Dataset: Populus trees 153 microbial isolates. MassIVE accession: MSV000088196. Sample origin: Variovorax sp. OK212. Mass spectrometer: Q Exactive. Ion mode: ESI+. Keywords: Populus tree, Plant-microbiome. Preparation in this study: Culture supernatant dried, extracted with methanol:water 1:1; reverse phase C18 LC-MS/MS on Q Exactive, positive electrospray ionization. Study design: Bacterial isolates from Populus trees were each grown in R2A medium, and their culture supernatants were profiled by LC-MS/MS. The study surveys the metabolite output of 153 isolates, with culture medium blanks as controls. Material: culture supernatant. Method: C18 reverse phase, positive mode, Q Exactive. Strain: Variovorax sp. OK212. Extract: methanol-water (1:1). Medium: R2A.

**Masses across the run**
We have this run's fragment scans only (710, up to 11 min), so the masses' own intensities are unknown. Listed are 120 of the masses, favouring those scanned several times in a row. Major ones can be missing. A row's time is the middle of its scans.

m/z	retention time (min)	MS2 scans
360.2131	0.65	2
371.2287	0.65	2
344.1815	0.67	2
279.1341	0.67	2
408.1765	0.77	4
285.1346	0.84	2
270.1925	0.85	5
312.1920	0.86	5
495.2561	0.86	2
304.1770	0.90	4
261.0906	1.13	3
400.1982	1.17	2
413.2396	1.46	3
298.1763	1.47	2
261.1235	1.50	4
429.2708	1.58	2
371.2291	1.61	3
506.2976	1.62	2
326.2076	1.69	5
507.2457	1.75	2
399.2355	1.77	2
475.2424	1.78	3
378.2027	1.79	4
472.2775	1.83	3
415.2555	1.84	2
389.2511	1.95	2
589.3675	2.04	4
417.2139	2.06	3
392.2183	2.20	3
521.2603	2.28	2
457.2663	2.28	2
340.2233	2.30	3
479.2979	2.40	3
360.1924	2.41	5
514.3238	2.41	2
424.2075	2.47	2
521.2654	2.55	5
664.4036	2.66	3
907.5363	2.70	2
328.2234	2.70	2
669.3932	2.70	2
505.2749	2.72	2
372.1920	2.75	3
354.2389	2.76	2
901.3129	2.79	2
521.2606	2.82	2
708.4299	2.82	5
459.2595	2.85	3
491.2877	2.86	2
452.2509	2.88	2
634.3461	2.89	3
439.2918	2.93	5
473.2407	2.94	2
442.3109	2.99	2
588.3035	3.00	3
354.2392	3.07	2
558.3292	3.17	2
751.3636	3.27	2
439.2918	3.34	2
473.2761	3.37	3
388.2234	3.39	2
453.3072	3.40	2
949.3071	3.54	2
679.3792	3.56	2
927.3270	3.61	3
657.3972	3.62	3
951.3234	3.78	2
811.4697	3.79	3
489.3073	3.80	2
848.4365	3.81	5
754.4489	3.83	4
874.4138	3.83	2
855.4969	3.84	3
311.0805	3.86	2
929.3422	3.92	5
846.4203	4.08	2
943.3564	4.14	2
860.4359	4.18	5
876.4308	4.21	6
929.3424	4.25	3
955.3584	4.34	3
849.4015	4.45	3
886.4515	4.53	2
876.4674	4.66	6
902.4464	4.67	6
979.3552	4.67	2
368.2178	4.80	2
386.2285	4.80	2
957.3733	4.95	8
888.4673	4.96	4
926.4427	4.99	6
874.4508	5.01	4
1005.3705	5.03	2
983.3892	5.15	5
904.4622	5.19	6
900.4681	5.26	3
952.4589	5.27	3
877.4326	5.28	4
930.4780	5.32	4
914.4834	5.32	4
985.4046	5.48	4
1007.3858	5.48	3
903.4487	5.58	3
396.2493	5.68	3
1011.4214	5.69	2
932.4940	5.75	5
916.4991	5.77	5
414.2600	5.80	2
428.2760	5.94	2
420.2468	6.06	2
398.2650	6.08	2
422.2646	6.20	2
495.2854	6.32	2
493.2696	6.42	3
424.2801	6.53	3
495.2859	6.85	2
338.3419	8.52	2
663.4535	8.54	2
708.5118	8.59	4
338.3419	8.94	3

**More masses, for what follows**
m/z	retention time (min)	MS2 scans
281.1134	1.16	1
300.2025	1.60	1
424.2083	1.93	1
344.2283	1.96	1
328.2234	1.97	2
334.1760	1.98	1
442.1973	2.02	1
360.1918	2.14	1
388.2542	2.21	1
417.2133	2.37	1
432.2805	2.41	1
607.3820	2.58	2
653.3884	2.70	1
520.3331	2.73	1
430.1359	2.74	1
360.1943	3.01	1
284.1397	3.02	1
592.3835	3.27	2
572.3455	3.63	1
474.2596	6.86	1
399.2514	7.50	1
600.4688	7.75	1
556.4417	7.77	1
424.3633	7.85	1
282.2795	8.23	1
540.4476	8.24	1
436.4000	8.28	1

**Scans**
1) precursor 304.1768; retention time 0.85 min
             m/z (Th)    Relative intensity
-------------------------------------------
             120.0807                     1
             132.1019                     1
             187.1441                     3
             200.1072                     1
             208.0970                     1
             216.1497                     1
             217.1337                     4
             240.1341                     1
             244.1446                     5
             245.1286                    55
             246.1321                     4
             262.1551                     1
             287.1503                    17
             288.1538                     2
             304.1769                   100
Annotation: [M+H]+ of C15H21N5O2; a weak lead is N=C(N)NCCCC1NC(=O)C(Cc2ccccc2)NC1=O or something close to it. Likely class: Carboxylic acids and derivatives.
Fragment ions: m/z 304.1769 precursor; m/z 287.1503 C15H19N4O2+; m/z 245.1286 C14H17N2O2+; m/z 244.1446 C14H18N3O+; m/z 217.1337 C13H17N2O+; m/z 187.1441 C9H19N2O2+

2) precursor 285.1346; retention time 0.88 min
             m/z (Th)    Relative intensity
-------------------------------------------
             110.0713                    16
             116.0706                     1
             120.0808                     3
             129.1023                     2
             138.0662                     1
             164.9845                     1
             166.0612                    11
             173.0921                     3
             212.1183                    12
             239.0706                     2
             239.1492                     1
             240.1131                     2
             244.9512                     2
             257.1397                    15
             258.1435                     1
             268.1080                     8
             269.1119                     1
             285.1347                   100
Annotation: [M+H]+ of C15H16N4O2; a weak lead is CYCLO(-HIS-PHE), O=C1NC(Cc2cnc[nH]2)C(=O)NC1Cc1ccccc1 or something close to it. Likely class: Carboxylic acids and derivatives.
Fragment ions: m/z 285.1347 precursor; m/z 268.1080 C15H14N3O2+; m/z 257.1397 C14H17N4O+; m/z 240.1131 C14H14N3O+; m/z 212.1183 C13H14N3+; m/z 166.0612 C7H8N3O2+; m/z 138.0662 C6H8N3O+; m/z 120.0808 C8H10N+; m/z 116.0706 C5H10NO2+; m/z 110.0713 C5H8N3+

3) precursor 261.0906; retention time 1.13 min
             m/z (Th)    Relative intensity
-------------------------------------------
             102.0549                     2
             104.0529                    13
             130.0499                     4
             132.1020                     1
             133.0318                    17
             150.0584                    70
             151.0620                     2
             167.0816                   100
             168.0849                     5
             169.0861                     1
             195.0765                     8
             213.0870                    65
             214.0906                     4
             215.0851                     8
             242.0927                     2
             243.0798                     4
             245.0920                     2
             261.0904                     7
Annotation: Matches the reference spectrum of PyroGlu-Met. Formula C10H16N2O4S, ion [M+H]+, structure CSCCC(NC(=O)C1CCC(=O)N1)C(=O)O. Regioisomers cannot be ruled out by MS2. Compound class: Organic acids and derivatives / Carboxylic acids and derivatives.
Fragment ions: m/z 261.0904 precursor; m/z 243.0798 C10H15N2O3S+; m/z 215.0851 C9H15N2O2S+; m/z 213.0870 C9H13N2O4+; m/z 195.0765 C9H11N2O3+; m/z 167.0816 C8H11N2O2+; m/z 150.0584 C5H12NO2S+ from *NC(CCSC)C(=O)O; m/z 133.0318 C5H9O2S+ from *C(CCSC)C(=O)O; m/z 132.1020 C6H14NO2+; m/z 130.0499 C5H8NO3+; m/z 104.0529 C4H10NS+; m/z 102.0549 C4H8NO2+

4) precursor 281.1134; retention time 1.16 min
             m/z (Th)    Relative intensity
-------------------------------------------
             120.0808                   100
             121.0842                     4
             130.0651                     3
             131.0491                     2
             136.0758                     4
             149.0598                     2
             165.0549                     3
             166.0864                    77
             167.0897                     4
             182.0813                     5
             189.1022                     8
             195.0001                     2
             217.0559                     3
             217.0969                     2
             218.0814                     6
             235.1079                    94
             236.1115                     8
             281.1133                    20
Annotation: C13H16N2O5, [M+H]+: Asp-Phe or an isomer (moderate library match). NC(CC(=O)O)C(=O)NC(Cc1ccccc1)C(=O)O. Class: Carboxylic acids and derivatives.
Fragment ions: m/z 281.1133 precursor; m/z 235.1079 C12H15N2O3+; m/z 217.0969 C12H13N2O2+; m/z 166.0864 C9H12NO2+; m/z 149.0598 C9H9O2+; m/z 131.0491 C9H7O+; m/z 130.0651 C9H8N+; m/z 120.0808 C8H10N+

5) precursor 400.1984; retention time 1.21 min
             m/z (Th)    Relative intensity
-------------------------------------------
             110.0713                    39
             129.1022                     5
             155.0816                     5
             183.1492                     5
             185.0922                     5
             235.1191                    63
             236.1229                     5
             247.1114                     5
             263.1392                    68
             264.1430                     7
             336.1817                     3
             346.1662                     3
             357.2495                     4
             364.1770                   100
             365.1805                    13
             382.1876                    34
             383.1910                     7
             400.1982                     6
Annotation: [M+H]+ of C20H25N5O4; a weak lead is NC(Cc1cnc[nH]1)C(=O)N1CCCC1C(=O)NC(Cc1ccccc1)C(=O)O or something close to it. Likely class: Polypeptides.
Fragment ions: m/z 400.1982 precursor; m/z 382.1876 C20H24N5O3+; m/z 364.1770 C20H22N5O2+; m/z 263.1392 C14H19N2O3+; m/z 235.1191 C11H15N4O2+; m/z 185.0922 C8H13N2O3+; m/z 183.1492 C10H19N2O+; m/z 155.0816 C7H11N2O2+; m/z 129.1022 C6H13N2O+; m/z 110.0713 C5H8N3+

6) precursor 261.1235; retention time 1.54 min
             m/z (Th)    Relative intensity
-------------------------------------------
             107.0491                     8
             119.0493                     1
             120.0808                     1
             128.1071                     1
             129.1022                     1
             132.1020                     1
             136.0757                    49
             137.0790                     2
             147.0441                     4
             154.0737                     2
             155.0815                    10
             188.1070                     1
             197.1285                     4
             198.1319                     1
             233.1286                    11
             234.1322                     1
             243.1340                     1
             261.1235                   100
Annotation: [M+H]+ of C14H16N2O3. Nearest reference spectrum cyclo(tyrosyl-prolyl), O=C1C(Cc2ccc(O)cc2)N=C(O)C2CCCN12; the fit is partial, so an isomer is as likely. (Carboxylic acids and derivatives).
Fragment ions: m/z 261.1235 precursor; m/z 233.1286 C13H17N2O2+; m/z 188.1070 C12H14NO+; m/z 155.0815 C7H11N2O2+; m/z 147.0441 C9H7O2+; m/z 136.0757 C8H10NO+; m/z 119.0493 C8H7O+; m/z 107.0491 C7H7O+

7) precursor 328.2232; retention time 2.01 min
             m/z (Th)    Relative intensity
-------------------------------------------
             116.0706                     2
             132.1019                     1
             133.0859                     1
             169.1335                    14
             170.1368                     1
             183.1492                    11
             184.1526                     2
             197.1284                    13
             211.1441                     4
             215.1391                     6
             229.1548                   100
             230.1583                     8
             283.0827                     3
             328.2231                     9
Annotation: [M+H]+ of C16H29N3O4; a weak lead is Diprotin B, CC(C)CC(NC(=O)C1CCCN1C(=O)C(N)C(C)C)C(=O)O or something close to it. Likely class: Carboxylic acids and derivatives.
Structure candidates for C16H29N3O4 [M+H]+, most likely first: 40% Diprotin B, CC(C)CC(NC(=O)C1CCCN1C(=O)C(N)C(C)C)C(=O)O; 31% CCC(C)C(NC(=O)C1CCCN1C(=O)C(N)C(C)C)C(=O)O; 29% something else
Fragment ions: m/z 328.2231 precursor; m/z 229.1548 C11H21N2O3+; m/z 215.1391 C10H19N2O3+; m/z 211.1441 C11H19N2O2+; m/z 197.1284 C10H17N2O2+; m/z 183.1492 C10H19N2O+; m/z 169.1335 C9H17N2O+

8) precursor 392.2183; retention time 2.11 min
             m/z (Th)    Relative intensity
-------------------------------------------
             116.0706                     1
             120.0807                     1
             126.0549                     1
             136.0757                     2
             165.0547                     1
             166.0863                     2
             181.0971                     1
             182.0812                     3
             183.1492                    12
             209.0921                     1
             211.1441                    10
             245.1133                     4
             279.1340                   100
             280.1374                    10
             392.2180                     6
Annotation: [M+H]+ of C20H29N3O5; a weak lead is Ile-Pro-Tyr, CCC(C)C(N)C(=O)N1CCCC1C(=O)NC(Cc1ccc(O)cc1)C(=O)O or something close to it. Likely class: Carboxylic acids and derivatives.
Structure candidates for C20H29N3O5 [M+H]+, most likely first: 16% Ile-Pro-Tyr, CCC(C)C(N)C(=O)N1CCCC1C(=O)NC(Cc1ccc(O)cc1)C(=O)O; 11% Leu-Pro-Tyr, CC(C)CC(N)C(=O)N1CCCC1C(=O)NC(Cc1ccc(O)cc1)C(=O)O; 73% something else
Fragment ions: m/z 392.2180 precursor; m/z 279.1340 C14H19N2O4+; m/z 211.1441 C11H19N2O2+; m/z 183.1492 C10H19N2O+

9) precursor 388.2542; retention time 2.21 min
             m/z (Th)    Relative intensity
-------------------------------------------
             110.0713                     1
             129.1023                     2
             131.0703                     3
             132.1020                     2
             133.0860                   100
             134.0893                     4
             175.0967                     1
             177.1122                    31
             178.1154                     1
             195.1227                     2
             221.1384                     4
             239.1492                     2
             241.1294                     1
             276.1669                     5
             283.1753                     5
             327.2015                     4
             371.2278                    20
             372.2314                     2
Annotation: C16H34O9, seen as [M+NH4]+; assigned to Octaethylene glycol, OCCOCCOCCOCCOCCOCCOCCOCCO. Likely class: Organooxygen compounds.
Structure candidates for C16H34O9 [M+NH4]+, most likely first: 91% Octaethylene glycol, OCCOCCOCCOCCOCCOCCOCCOCCO; 9% something else
Fragment ions: m/z 371.2278 C16H35O9+; m/z 327.2015 C14H31O8+ from *OCCOCCOCCOCCOCCOCCOCCO; m/z 283.1753 C12H27O7+ from *OCCOCCOCCOCCOCCOCCO; m/z 177.1122 C8H17O4+ from *CCOCCOCCOCCO; m/z 133.0860 C6H13O3+ from *CCOCCOCCO

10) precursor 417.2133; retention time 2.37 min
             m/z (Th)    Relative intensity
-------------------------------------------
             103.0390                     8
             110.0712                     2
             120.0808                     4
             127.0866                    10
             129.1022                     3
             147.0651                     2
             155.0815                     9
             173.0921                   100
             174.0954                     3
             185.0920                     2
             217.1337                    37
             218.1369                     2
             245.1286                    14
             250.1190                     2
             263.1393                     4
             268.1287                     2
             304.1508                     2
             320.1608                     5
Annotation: [M+H]+ of C21H28N4O5; a weak lead is O=C(O)CNC(=O)C1CCCN1C(=O)C(Cc1ccccc1)NC(=O)C1CCCN1 or something close to it.
Fragment ions: m/z 320.1608 C16H22N3O4+; m/z 245.1286 C14H17N2O2+; m/z 217.1337 C13H17N2O+; m/z 173.0921 C7H13N2O3+; m/z 155.0815 C7H11N2O2+; m/z 127.0866 C6H11N2O+; m/z 120.0808 C8H10N+; m/z 103.0390 C4H7O3+

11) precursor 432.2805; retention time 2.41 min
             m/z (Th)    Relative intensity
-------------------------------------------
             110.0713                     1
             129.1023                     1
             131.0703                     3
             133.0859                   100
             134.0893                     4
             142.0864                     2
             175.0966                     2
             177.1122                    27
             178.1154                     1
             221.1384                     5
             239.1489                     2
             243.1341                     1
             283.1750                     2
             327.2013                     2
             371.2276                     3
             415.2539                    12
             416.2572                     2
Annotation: C18H38O10, seen as [M+NH4]+; assigned to Nonaethylene glycol, OCCOCCOCCOCCOCCOCCOCCOCCOCCO. Likely class: Organooxygen compounds.
Structure candidates for C18H38O10 [M+NH4]+, most likely first: 92% Nonaethylene glycol, OCCOCCOCCOCCOCCOCCOCCOCCOCCO; 8% something else
Fragment ions: m/z 415.2539 C18H39O10+; m/z 221.1384 C10H21O5+ from *CCOCCOCCOCCOCCO; m/z 177.1122 C8H17O4+ from *CCOCCOCCOCCO; m/z 133.0859 C6H13O3+ from *CCOCCOCCO

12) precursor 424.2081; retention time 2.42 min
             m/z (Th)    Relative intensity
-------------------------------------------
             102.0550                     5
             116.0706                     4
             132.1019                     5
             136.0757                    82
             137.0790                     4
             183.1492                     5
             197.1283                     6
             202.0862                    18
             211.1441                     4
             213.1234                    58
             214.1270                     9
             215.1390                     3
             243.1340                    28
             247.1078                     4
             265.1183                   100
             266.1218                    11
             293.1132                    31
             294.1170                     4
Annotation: [M+H]+ of C20H29N3O7; a weak lead is Tyr-Leu-Glu, CC(C)CC(NC(=O)C(N)Cc1ccc(O)cc1)C(=O)NC(CCC(=O)O)C(=O)O or something close to it.
Fragment ions: m/z 293.1132 C14H17N2O5+; m/z 265.1183 C13H17N2O4+; m/z 247.1078 C13H15N2O3+; m/z 243.1340 C11H19N2O4+; m/z 213.1234 C10H17N2O3+; m/z 211.1441 C11H19N2O2+; m/z 202.0862 C12H12NO2+; m/z 197.1283 C10H17N2O2+; m/z 183.1492 C10H19N2O+; m/z 136.0757 C8H10NO+; m/z 132.1019 C6H14NO2+; m/z 116.0706 C5H10NO2+; m/z 102.0550 C4H8NO2+

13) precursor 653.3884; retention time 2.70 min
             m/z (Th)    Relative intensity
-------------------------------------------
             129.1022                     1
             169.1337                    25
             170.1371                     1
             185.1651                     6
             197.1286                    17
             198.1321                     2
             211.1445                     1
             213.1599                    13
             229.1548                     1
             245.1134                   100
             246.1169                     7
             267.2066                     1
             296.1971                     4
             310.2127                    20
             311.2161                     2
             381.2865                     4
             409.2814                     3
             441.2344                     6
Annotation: [M+H]+ of C31H52N6O9; a weak lead is CC(C)CC(NC(=O)C(N)C(C)C)C(=O)N1CCCC1C(=O)NC(C(=O)N1CCCC1C(=O)NC(CCC(=O)O)C(=O)O)C(C)C or something close to it.
Fragment ions: m/z 441.2344 C20H33N4O7+; m/z 310.2127 C16H28N3O3+; m/z 245.1134 C10H17N2O5+; m/z 213.1599 C11H21N2O2+; m/z 197.1286 C10H17N2O2+; m/z 185.1651 C10H21N2O+; m/z 169.1337 C9H17N2O+

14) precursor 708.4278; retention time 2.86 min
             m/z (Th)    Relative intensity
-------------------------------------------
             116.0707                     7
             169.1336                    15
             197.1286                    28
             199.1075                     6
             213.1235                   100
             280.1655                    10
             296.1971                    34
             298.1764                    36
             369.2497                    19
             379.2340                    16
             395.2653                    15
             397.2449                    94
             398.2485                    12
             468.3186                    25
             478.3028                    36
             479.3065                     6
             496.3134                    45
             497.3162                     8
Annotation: Likely CC(C)C(NC(=O)C(NC(=O)C1CCCN1C(=O)C(N)C(C)O)C(C)C)C(=O)NC(C(=O)N1CCCC1C(=O)N1CCCC1C(=O)O)C(C)C or a close isomer (C34H57N7O9, [M+H]+). Likely class: Polypeptides.
Fragment ions: m/z 496.3134 C24H42N5O6+; m/z 298.1764 C14H24N3O4+; m/z 296.1971 C15H26N3O3+; m/z 280.1655 C14H22N3O3+; m/z 213.1235 C10H17N2O3+; m/z 199.1075 C9H15N2O3+; m/z 197.1286 C10H17N2O2+; m/z 169.1336 C9H17N2O+; m/z 116.0707 C5H10NO2+

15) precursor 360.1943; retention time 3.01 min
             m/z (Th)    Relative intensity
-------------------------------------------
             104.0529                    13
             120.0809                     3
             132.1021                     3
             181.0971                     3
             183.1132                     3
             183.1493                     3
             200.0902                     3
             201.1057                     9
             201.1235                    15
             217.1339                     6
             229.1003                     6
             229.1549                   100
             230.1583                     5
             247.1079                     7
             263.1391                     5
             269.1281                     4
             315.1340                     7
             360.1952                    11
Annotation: [M+H]+ of C16H29N3O4S; a weak lead is Met-Pro-Ile, CCC(C)C(NC(=O)C1CCCN1C(=O)C(N)CCSC)C(=O)O or something close to it.
Fragment ions: m/z 360.1952 precursor; m/z 263.1391 C14H19N2O3+; m/z 229.1549 C11H21N2O3+; m/z 229.1003 C10H17N2O2S+; m/z 217.1339 C13H17N2O+; m/z 201.1235 C9H17N2O3+; m/z 201.1057 C9H17N2OS+; m/z 104.0529 C4H10NS+

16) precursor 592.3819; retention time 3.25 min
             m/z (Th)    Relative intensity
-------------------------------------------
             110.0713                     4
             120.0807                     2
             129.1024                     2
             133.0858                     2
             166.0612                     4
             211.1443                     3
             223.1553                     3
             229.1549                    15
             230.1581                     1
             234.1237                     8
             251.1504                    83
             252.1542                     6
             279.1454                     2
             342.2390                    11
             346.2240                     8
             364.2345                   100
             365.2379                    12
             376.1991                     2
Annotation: [M+H]+ of C29H49N7O6; a weak lead is CCC(C)C(NC(=O)C1CCCN1C(=O)C(Cc1cnc[nH]1)NC(=O)C(CC(C)C)NC(=O)C(N)CC(C)C)C(=O)O or something close to it. Likely class: Polypeptides.
Fragment ions: m/z 364.2345 C18H30N5O3+; m/z 342.2390 C17H32N3O4+; m/z 251.1504 C12H19N4O2+; m/z 234.1237 C12H16N3O2+; m/z 229.1549 C11H21N2O3+

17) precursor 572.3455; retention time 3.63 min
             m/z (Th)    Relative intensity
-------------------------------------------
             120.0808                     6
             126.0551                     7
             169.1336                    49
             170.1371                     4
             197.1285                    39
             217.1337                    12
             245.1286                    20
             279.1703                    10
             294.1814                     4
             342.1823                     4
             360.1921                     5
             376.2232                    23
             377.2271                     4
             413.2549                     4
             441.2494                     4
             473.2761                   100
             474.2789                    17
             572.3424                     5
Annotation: [M+H]+ of C30H45N5O6; a weak lead is CC(C)CC(NC(=O)C(Cc1ccccc1)NC(=O)C1CCCN1C(=O)C1CCCN1C(=O)C(N)C(C)C)C(=O)O or something close to it. Likely class: Polypeptides.
Fragment ions: m/z 572.3424 precursor; m/z 473.2761 C25H37N4O5+; m/z 413.2549 C23H33N4O3+; m/z 376.2232 C20H30N3O4+; m/z 360.1921 C19H26N3O4+; m/z 342.1823 C19H24N3O3+; m/z 294.1814 C15H24N3O3+; m/z 279.1703 C15H23N2O3+; m/z 245.1286 C14H17N2O2+; m/z 217.1337 C13H17N2O+; m/z 197.1285 C10H17N2O2+; m/z 169.1336 C9H17N2O+; m/z 126.0551 C6H8NO2+; m/z 120.0808 C8H10N+

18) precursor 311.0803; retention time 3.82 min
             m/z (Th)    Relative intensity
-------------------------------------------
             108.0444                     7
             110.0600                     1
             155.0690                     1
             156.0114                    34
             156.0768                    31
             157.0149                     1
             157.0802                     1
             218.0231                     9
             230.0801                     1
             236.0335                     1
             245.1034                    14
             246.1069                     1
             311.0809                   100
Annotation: Sulfadimethoxine, C12H14N4O4S, [M+H]+, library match (level 2). SMILES COc1cc(NS(=O)(=O)c2ccc(N)cc2)nc(OC)n1. Class: Benzenoids > Benzene and substituted derivatives.
Fragment ions: m/z 311.0809 precursor; m/z 245.1034 C12H13N4O2+; m/z 218.0231 C6H8N3O4S+ from *S(=O)(=O)Nc1cc(OC)nc(OC)n1; m/z 156.0768 C6H10N3O2+ from *Nc1cc(OC)nc(OC)n1; m/z 156.0114 C6H6NO2S+ from *S(=O)(=O)c1ccc(N)cc1; m/z 108.0444 C6H6NO+

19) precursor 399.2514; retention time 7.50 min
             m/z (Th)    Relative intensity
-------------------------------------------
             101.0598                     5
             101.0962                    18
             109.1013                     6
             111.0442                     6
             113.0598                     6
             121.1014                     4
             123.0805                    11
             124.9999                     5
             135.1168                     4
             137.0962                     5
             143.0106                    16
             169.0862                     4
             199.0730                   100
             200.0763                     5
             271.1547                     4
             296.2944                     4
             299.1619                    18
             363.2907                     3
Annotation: [M+H]+ of C18H39O7P, probably Tri(butoxyethyl)phosphate, CCCCOCCOP(=O)(OCCOCCCC)OCCOCCCC. Likely class: Organic phosphoric acids and derivatives.
Structure candidates for C18H39O7P [M+H]+, most likely first: 89% Tri(butoxyethyl)phosphate, CCCCOCCOP(=O)(OCCOCCCC)OCCOCCCC; 11% something else
Fragment ions: m/z 299.1619 C12H28O6P+ from *OP(=O)(OCCOCCCC)OCCOCCCC; m/z 199.0730 C6H16O5P+; m/z 143.0106 C2H8O5P+; m/z 137.0962 C9H13O+; m/z 135.1168 C10H15+; m/z 124.9999 C2H6O4P+; m/z 123.0805 C8H11O+; m/z 121.1014 C9H13+; m/z 113.0598 C6H9O2+; m/z 111.0442 C6H7O2+; m/z 109.1013 C8H13+; m/z 101.0962 C6H13O+ from *CCOCCCC; m/z 101.0598 C5H9O2+

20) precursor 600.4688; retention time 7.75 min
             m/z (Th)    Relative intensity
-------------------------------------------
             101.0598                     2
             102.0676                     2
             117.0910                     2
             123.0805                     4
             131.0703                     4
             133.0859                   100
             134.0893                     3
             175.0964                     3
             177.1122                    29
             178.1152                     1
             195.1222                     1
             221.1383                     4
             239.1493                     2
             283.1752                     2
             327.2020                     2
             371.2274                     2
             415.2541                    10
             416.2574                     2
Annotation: Likely Polidocanol, CCCCCCCCCCCCOCCOCCOCCOCCOCCOCCOCCOCCOCCO or a close isomer (C30H62O10, [M+NH4]+). Likely class: Organooxygen compounds.
Fragment ions: m/z 415.2541 C18H39O10+; m/z 177.1122 C8H17O4+; m/z 133.0859 C6H13O3+; m/z 123.0805 C8H11O+

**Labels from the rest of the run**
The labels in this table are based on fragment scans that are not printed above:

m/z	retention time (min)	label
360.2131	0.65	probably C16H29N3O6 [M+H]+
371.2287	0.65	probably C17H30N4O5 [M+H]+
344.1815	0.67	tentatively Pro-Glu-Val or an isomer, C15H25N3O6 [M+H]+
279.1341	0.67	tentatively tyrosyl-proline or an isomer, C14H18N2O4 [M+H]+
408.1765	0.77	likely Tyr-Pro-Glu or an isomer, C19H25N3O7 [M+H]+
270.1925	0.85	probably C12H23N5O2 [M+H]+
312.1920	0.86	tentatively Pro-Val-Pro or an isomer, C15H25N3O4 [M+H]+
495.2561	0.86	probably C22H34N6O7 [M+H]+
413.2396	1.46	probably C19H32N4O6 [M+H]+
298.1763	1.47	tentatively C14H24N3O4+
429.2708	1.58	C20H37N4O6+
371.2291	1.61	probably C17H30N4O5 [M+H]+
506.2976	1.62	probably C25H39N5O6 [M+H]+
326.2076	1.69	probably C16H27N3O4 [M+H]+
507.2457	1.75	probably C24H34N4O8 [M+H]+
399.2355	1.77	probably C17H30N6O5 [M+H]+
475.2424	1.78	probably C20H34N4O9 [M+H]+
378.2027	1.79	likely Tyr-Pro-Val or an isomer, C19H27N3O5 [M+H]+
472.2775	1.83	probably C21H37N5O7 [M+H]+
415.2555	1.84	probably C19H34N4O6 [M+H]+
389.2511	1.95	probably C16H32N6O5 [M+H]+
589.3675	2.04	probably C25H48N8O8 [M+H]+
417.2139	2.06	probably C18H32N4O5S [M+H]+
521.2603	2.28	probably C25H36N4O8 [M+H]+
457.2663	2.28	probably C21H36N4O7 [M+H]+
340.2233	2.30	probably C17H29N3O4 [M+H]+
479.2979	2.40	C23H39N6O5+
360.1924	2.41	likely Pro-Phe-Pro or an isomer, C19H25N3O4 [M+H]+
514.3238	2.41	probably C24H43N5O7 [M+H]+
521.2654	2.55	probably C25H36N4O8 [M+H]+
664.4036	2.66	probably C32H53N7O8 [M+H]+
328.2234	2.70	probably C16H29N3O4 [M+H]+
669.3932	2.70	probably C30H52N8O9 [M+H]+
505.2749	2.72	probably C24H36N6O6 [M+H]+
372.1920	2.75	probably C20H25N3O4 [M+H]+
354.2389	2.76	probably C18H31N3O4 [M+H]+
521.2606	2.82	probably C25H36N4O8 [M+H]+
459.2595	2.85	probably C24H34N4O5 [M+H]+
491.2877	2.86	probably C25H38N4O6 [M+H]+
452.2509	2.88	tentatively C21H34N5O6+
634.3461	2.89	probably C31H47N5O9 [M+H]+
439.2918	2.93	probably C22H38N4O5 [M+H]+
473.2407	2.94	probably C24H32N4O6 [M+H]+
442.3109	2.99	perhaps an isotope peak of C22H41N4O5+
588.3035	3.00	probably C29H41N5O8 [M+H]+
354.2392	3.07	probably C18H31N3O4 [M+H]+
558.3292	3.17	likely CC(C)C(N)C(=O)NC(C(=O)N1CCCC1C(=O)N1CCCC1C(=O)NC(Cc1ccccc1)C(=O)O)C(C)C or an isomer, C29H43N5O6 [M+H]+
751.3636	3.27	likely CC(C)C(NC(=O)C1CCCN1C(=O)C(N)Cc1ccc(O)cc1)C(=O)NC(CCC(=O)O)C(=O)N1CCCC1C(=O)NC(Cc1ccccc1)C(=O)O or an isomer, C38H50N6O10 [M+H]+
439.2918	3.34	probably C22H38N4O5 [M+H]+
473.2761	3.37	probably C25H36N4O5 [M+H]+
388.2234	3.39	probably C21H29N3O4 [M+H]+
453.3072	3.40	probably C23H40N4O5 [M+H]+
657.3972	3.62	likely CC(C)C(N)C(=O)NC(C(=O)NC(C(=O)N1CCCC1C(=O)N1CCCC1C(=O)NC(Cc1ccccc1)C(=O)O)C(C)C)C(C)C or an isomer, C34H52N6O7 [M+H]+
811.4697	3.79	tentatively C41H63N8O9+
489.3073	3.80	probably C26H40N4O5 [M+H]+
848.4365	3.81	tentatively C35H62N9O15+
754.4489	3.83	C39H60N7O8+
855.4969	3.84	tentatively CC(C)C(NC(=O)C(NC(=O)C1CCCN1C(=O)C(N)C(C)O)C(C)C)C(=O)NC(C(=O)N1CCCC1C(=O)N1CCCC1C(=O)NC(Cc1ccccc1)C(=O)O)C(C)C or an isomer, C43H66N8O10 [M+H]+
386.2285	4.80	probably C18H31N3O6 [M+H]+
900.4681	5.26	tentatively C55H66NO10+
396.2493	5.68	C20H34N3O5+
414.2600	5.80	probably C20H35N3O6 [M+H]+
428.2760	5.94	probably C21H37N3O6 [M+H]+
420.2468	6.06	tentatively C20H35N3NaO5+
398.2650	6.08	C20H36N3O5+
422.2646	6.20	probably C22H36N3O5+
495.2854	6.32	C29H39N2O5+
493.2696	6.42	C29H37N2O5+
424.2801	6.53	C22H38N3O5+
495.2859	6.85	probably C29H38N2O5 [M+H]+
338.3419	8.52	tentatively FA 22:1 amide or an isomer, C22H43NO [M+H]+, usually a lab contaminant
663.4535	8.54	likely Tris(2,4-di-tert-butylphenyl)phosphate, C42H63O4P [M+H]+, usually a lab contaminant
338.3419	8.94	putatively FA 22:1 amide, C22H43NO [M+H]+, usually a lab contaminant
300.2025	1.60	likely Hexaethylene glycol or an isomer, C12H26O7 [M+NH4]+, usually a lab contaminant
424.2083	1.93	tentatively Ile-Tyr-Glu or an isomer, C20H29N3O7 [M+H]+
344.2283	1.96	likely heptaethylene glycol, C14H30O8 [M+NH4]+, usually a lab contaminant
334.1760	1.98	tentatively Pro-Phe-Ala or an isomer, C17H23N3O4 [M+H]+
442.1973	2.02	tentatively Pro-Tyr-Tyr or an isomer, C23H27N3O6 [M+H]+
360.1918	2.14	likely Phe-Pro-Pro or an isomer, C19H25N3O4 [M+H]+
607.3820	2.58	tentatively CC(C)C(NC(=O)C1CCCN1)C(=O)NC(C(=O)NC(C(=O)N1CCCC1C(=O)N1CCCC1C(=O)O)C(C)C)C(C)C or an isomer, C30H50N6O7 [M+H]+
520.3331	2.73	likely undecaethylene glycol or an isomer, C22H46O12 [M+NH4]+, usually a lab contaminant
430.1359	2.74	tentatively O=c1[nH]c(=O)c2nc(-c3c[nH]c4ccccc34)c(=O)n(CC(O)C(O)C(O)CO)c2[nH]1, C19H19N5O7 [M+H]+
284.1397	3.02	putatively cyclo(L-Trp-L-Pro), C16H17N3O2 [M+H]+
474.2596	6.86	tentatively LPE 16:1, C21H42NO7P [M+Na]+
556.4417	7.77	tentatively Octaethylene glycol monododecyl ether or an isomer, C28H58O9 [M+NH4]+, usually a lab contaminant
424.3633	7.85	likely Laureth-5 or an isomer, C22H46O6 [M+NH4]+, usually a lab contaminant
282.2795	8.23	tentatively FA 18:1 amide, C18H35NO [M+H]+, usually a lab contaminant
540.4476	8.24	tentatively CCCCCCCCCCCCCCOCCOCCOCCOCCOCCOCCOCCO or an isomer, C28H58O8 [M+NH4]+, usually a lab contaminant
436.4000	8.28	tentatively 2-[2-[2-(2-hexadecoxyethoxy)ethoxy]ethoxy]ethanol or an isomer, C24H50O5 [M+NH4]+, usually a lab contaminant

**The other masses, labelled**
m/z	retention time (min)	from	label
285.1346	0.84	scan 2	tentatively CYCLO(-HIS-PHE) or an isomer, C15H16N4O2 [M+H]+
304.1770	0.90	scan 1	tentatively N=C(N)NCCCC1NC(=O)C(Cc2ccccc2)NC1=O or an isomer, C15H21N5O2 [M+H]+
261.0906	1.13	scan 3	putatively PyroGlu-Met, C10H16N2O4S [M+H]+
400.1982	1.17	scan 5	tentatively NC(Cc1cnc[nH]1)C(=O)N1CCCC1C(=O)NC(Cc1ccccc1)C(=O)O or an isomer, C20H25N5O4 [M+H]+
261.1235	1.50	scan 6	tentatively cyclo(tyrosyl-prolyl) or an isomer, C14H16N2O3 [M+H]+
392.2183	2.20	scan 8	tentatively Ile-Pro-Tyr or an isomer, C20H29N3O5 [M+H]+
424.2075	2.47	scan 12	tentatively Tyr-Leu-Glu or an isomer, C20H29N3O7 [M+H]+
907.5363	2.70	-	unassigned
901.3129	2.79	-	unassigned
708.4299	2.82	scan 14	likely CC(C)C(NC(=O)C(NC(=O)C1CCCN1C(=O)C(N)C(C)O)C(C)C)C(=O)NC(C(=O)N1CCCC1C(=O)N1CCCC1C(=O)O)C(C)C or an isomer, C34H57N7O9 [M+H]+
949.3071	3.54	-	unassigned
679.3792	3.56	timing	probably [M+Na]+ of the molecule that gives 657.3972 (C34H52N6O7)
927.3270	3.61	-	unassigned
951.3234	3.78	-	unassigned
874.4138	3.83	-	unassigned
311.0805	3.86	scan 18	putatively Sulfadimethoxine, C12H14N4O4S [M+H]+, often an added standard
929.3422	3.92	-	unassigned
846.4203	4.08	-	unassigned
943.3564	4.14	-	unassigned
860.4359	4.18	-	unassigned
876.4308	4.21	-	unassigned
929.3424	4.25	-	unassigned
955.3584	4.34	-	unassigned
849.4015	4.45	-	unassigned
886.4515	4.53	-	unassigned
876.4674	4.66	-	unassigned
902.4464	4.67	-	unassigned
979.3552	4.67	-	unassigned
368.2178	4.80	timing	probably [M+H-H2O]+ of the molecule that gives 386.2285 (C18H31N3O6)
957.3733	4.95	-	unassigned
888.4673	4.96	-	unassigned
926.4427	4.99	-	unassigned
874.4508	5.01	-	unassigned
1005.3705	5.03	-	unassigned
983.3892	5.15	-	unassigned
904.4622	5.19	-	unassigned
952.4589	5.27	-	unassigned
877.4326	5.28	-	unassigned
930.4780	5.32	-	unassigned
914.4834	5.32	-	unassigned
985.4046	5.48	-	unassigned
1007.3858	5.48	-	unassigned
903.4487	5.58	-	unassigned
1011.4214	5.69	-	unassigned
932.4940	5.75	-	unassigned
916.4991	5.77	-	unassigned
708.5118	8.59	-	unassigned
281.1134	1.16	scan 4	tentatively Asp-Phe or an isomer, C13H16N2O5 [M+H]+
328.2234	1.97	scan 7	tentatively Diprotin B or an isomer, C16H29N3O4 [M+H]+
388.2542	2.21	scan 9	Octaethylene glycol, C16H34O9 [M+NH4]+, usually a lab contaminant
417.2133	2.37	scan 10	tentatively O=C(O)CNC(=O)C1CCCN1C(=O)C(Cc1ccccc1)NC(=O)C1CCCN1 or an isomer, C21H28N4O5 [M+H]+
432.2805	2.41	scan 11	Nonaethylene glycol, C18H38O10 [M+NH4]+, usually a lab contaminant
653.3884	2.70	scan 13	tentatively CC(C)CC(NC(=O)C(N)C(C)C)C(=O)N1CCCC1C(=O)NC(C(=O)N1CCCC1C(=O)NC(CCC(=O)O)C(=O)O)C(C)C or an isomer, C31H52N6O9 [M+H]+
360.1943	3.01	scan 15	tentatively Met-Pro-Ile or an isomer, C16H29N3O4S [M+H]+
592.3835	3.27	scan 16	tentatively CCC(C)C(NC(=O)C1CCCN1C(=O)C(Cc1cnc[nH]1)NC(=O)C(CC(C)C)NC(=O)C(N)CC(C)C)C(=O)O or an isomer, C29H49N7O6 [M+H]+
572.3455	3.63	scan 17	tentatively CC(C)CC(NC(=O)C(Cc1ccccc1)NC(=O)C1CCCN1C(=O)C1CCCN1C(=O)C(N)C(C)C)C(=O)O or an isomer, C30H45N5O6 [M+H]+
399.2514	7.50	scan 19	likely Tri(butoxyethyl)phosphate, C18H39O7P [M+H]+, usually a lab contaminant
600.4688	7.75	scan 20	likely Polidocanol or an isomer, C30H62O10 [M+NH4]+, usually a lab contaminant

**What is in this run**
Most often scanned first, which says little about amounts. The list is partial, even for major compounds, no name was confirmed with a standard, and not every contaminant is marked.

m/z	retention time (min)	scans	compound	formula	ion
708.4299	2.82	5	likely CC(C)C(NC(=O)C(NC(=O)C1CCCN1C(=O)C(N)C(C)O)C(C)C)C(=O)NC(C(=O)N1CCCC1C(=O)N1CCCC1C(=O)O)C(C)C or an isomer	C34H57N7O9	[M+H]+
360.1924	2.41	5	likely Pro-Phe-Pro or an isomer	C19H25N3O4	[M+H]+
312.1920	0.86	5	tentatively Pro-Val-Pro or an isomer	C15H25N3O4	[M+H]+
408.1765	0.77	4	likely Tyr-Pro-Glu or an isomer	C19H25N3O7	[M+H]+
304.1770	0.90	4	tentatively N=C(N)NCCCC1NC(=O)C(Cc2ccccc2)NC1=O or an isomer	C15H21N5O2	[M+H]+
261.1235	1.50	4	tentatively cyclo(tyrosyl-prolyl) or an isomer	C14H16N2O3	[M+H]+
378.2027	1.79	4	likely Tyr-Pro-Val or an isomer	C19H27N3O5	[M+H]+
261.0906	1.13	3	putatively PyroGlu-Met	C10H16N2O4S	[M+H]+
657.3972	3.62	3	likely CC(C)C(N)C(=O)NC(C(=O)NC(C(=O)N1CCCC1C(=O)N1CCCC1C(=O)NC(Cc1ccccc1)C(=O)O)C(C)C)C(C)C or an isomer	C34H52N6O7	[M+H]+
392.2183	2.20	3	tentatively Ile-Pro-Tyr or an isomer	C20H29N3O5	[M+H]+
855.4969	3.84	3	tentatively CC(C)C(NC(=O)C(NC(=O)C1CCCN1C(=O)C(N)C(C)O)C(C)C)C(=O)NC(C(=O)N1CCCC1C(=O)N1CCCC1C(=O)NC(Cc1ccccc1)C(=O)O)C(C)C or an isomer	C43H66N8O10	[M+H]+
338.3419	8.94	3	putatively FA 22:1 amide, usually a lab contaminant	C22H43NO	[M+H]+
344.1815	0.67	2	tentatively Pro-Glu-Val or an isomer	C15H25N3O6	[M+H]+
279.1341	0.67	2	tentatively tyrosyl-proline or an isomer	C14H18N2O4	[M+H]+
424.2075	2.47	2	tentatively Tyr-Leu-Glu or an isomer	C20H29N3O7	[M+H]+
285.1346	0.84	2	tentatively CYCLO(-HIS-PHE) or an isomer	C15H16N4O2	[M+H]+
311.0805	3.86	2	putatively Sulfadimethoxine, often an added standard	C12H14N4O4S	[M+H]+
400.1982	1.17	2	tentatively NC(Cc1cnc[nH]1)C(=O)N1CCCC1C(=O)NC(Cc1ccccc1)C(=O)O or an isomer	C20H25N5O4	[M+H]+
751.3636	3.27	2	likely CC(C)C(NC(=O)C1CCCN1C(=O)C(N)Cc1ccc(O)cc1)C(=O)NC(CCC(=O)O)C(=O)N1CCCC1C(=O)NC(Cc1ccccc1)C(=O)O or an isomer	C38H50N6O10	[M+H]+
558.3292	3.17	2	likely CC(C)C(N)C(=O)NC(C(=O)N1CCCC1C(=O)N1CCCC1C(=O)NC(Cc1ccccc1)C(=O)O)C(C)C or an isomer	C29H43N5O6	[M+H]+
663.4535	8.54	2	likely Tris(2,4-di-tert-butylphenyl)phosphate, usually a lab contaminant	C42H63O4P	[M+H]+
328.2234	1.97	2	tentatively Diprotin B or an isomer	C16H29N3O4	[M+H]+
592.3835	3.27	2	tentatively CCC(C)C(NC(=O)C1CCCN1C(=O)C(Cc1cnc[nH]1)NC(=O)C(CC(C)C)NC(=O)C(N)CC(C)C)C(=O)O or an isomer	C29H49N7O6	[M+H]+
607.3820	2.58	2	tentatively CC(C)C(NC(=O)C1CCCN1)C(=O)NC(C(=O)NC(C(=O)N1CCCC1C(=O)N1CCCC1C(=O)O)C(C)C)C(C)C or an isomer	C30H50N6O7	[M+H]+
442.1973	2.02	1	tentatively Pro-Tyr-Tyr or an isomer	C23H27N3O6	[M+H]+
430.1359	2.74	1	tentatively O=c1[nH]c(=O)c2nc(-c3c[nH]c4ccccc34)c(=O)n(CC(O)C(O)C(O)CO)c2[nH]1	C19H19N5O7	[M+H]+
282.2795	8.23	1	tentatively FA 18:1 amide, usually a lab contaminant	C18H35NO	[M+H]+
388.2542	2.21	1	Octaethylene glycol, usually a lab contaminant	C16H34O9	[M+NH4]+
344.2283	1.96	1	likely heptaethylene glycol, usually a lab contaminant	C14H30O8	[M+NH4]+
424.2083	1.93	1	tentatively Ile-Tyr-Glu or an isomer	C20H29N3O7	[M+H]+
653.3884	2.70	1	tentatively CC(C)CC(NC(=O)C(N)C(C)C)C(=O)N1CCCC1C(=O)NC(C(=O)N1CCCC1C(=O)NC(CCC(=O)O)C(=O)O)C(C)C or an isomer	C31H52N6O9	[M+H]+
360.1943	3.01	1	tentatively Met-Pro-Ile or an isomer	C16H29N3O4S	[M+H]+
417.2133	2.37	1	tentatively O=C(O)CNC(=O)C1CCCN1C(=O)C(Cc1ccccc1)NC(=O)C1CCCN1 or an isomer	C21H28N4O5	[M+H]+
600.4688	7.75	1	likely Polidocanol or an isomer, usually a lab contaminant	C30H62O10	[M+NH4]+
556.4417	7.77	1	tentatively Octaethylene glycol monododecyl ether or an isomer, usually a lab contaminant	C28H58O9	[M+NH4]+
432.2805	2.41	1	Nonaethylene glycol, usually a lab contaminant	C18H38O10	[M+NH4]+
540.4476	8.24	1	tentatively CCCCCCCCCCCCCCOCCOCCOCCOCCOCCOCCOCCO or an isomer, usually a lab contaminant	C28H58O8	[M+NH4]+
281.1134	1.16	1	tentatively Asp-Phe or an isomer	C13H16N2O5	[M+H]+
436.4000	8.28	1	tentatively 2-[2-[2-(2-hexadecoxyethoxy)ethoxy]ethoxy]ethanol or an isomer, usually a lab contaminant	C24H50O5	[M+NH4]+
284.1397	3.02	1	putatively cyclo(L-Trp-L-Pro)	C16H17N3O2	[M+H]+
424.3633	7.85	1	likely Laureth-5 or an isomer, usually a lab contaminant	C22H46O6	[M+NH4]+
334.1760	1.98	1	tentatively Pro-Phe-Ala or an isomer	C17H23N3O4	[M+H]+
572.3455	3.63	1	tentatively CC(C)CC(NC(=O)C(Cc1ccccc1)NC(=O)C1CCCN1C(=O)C1CCCN1C(=O)C(N)C(C)C)C(=O)O or an isomer	C30H45N5O6	[M+H]+
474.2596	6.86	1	tentatively LPE 16:1	C21H42NO7P	[M+Na]+
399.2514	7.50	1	likely Tri(butoxyethyl)phosphate, usually a lab contaminant	C18H39O7P	[M+H]+
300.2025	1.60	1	likely Hexaethylene glycol or an isomer, usually a lab contaminant	C12H26O7	[M+NH4]+
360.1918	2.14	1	likely Phe-Pro-Pro or an isomer	C19H25N3O4	[M+H]+
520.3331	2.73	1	likely undecaethylene glycol or an isomer, usually a lab contaminant	C22H46O12	[M+NH4]+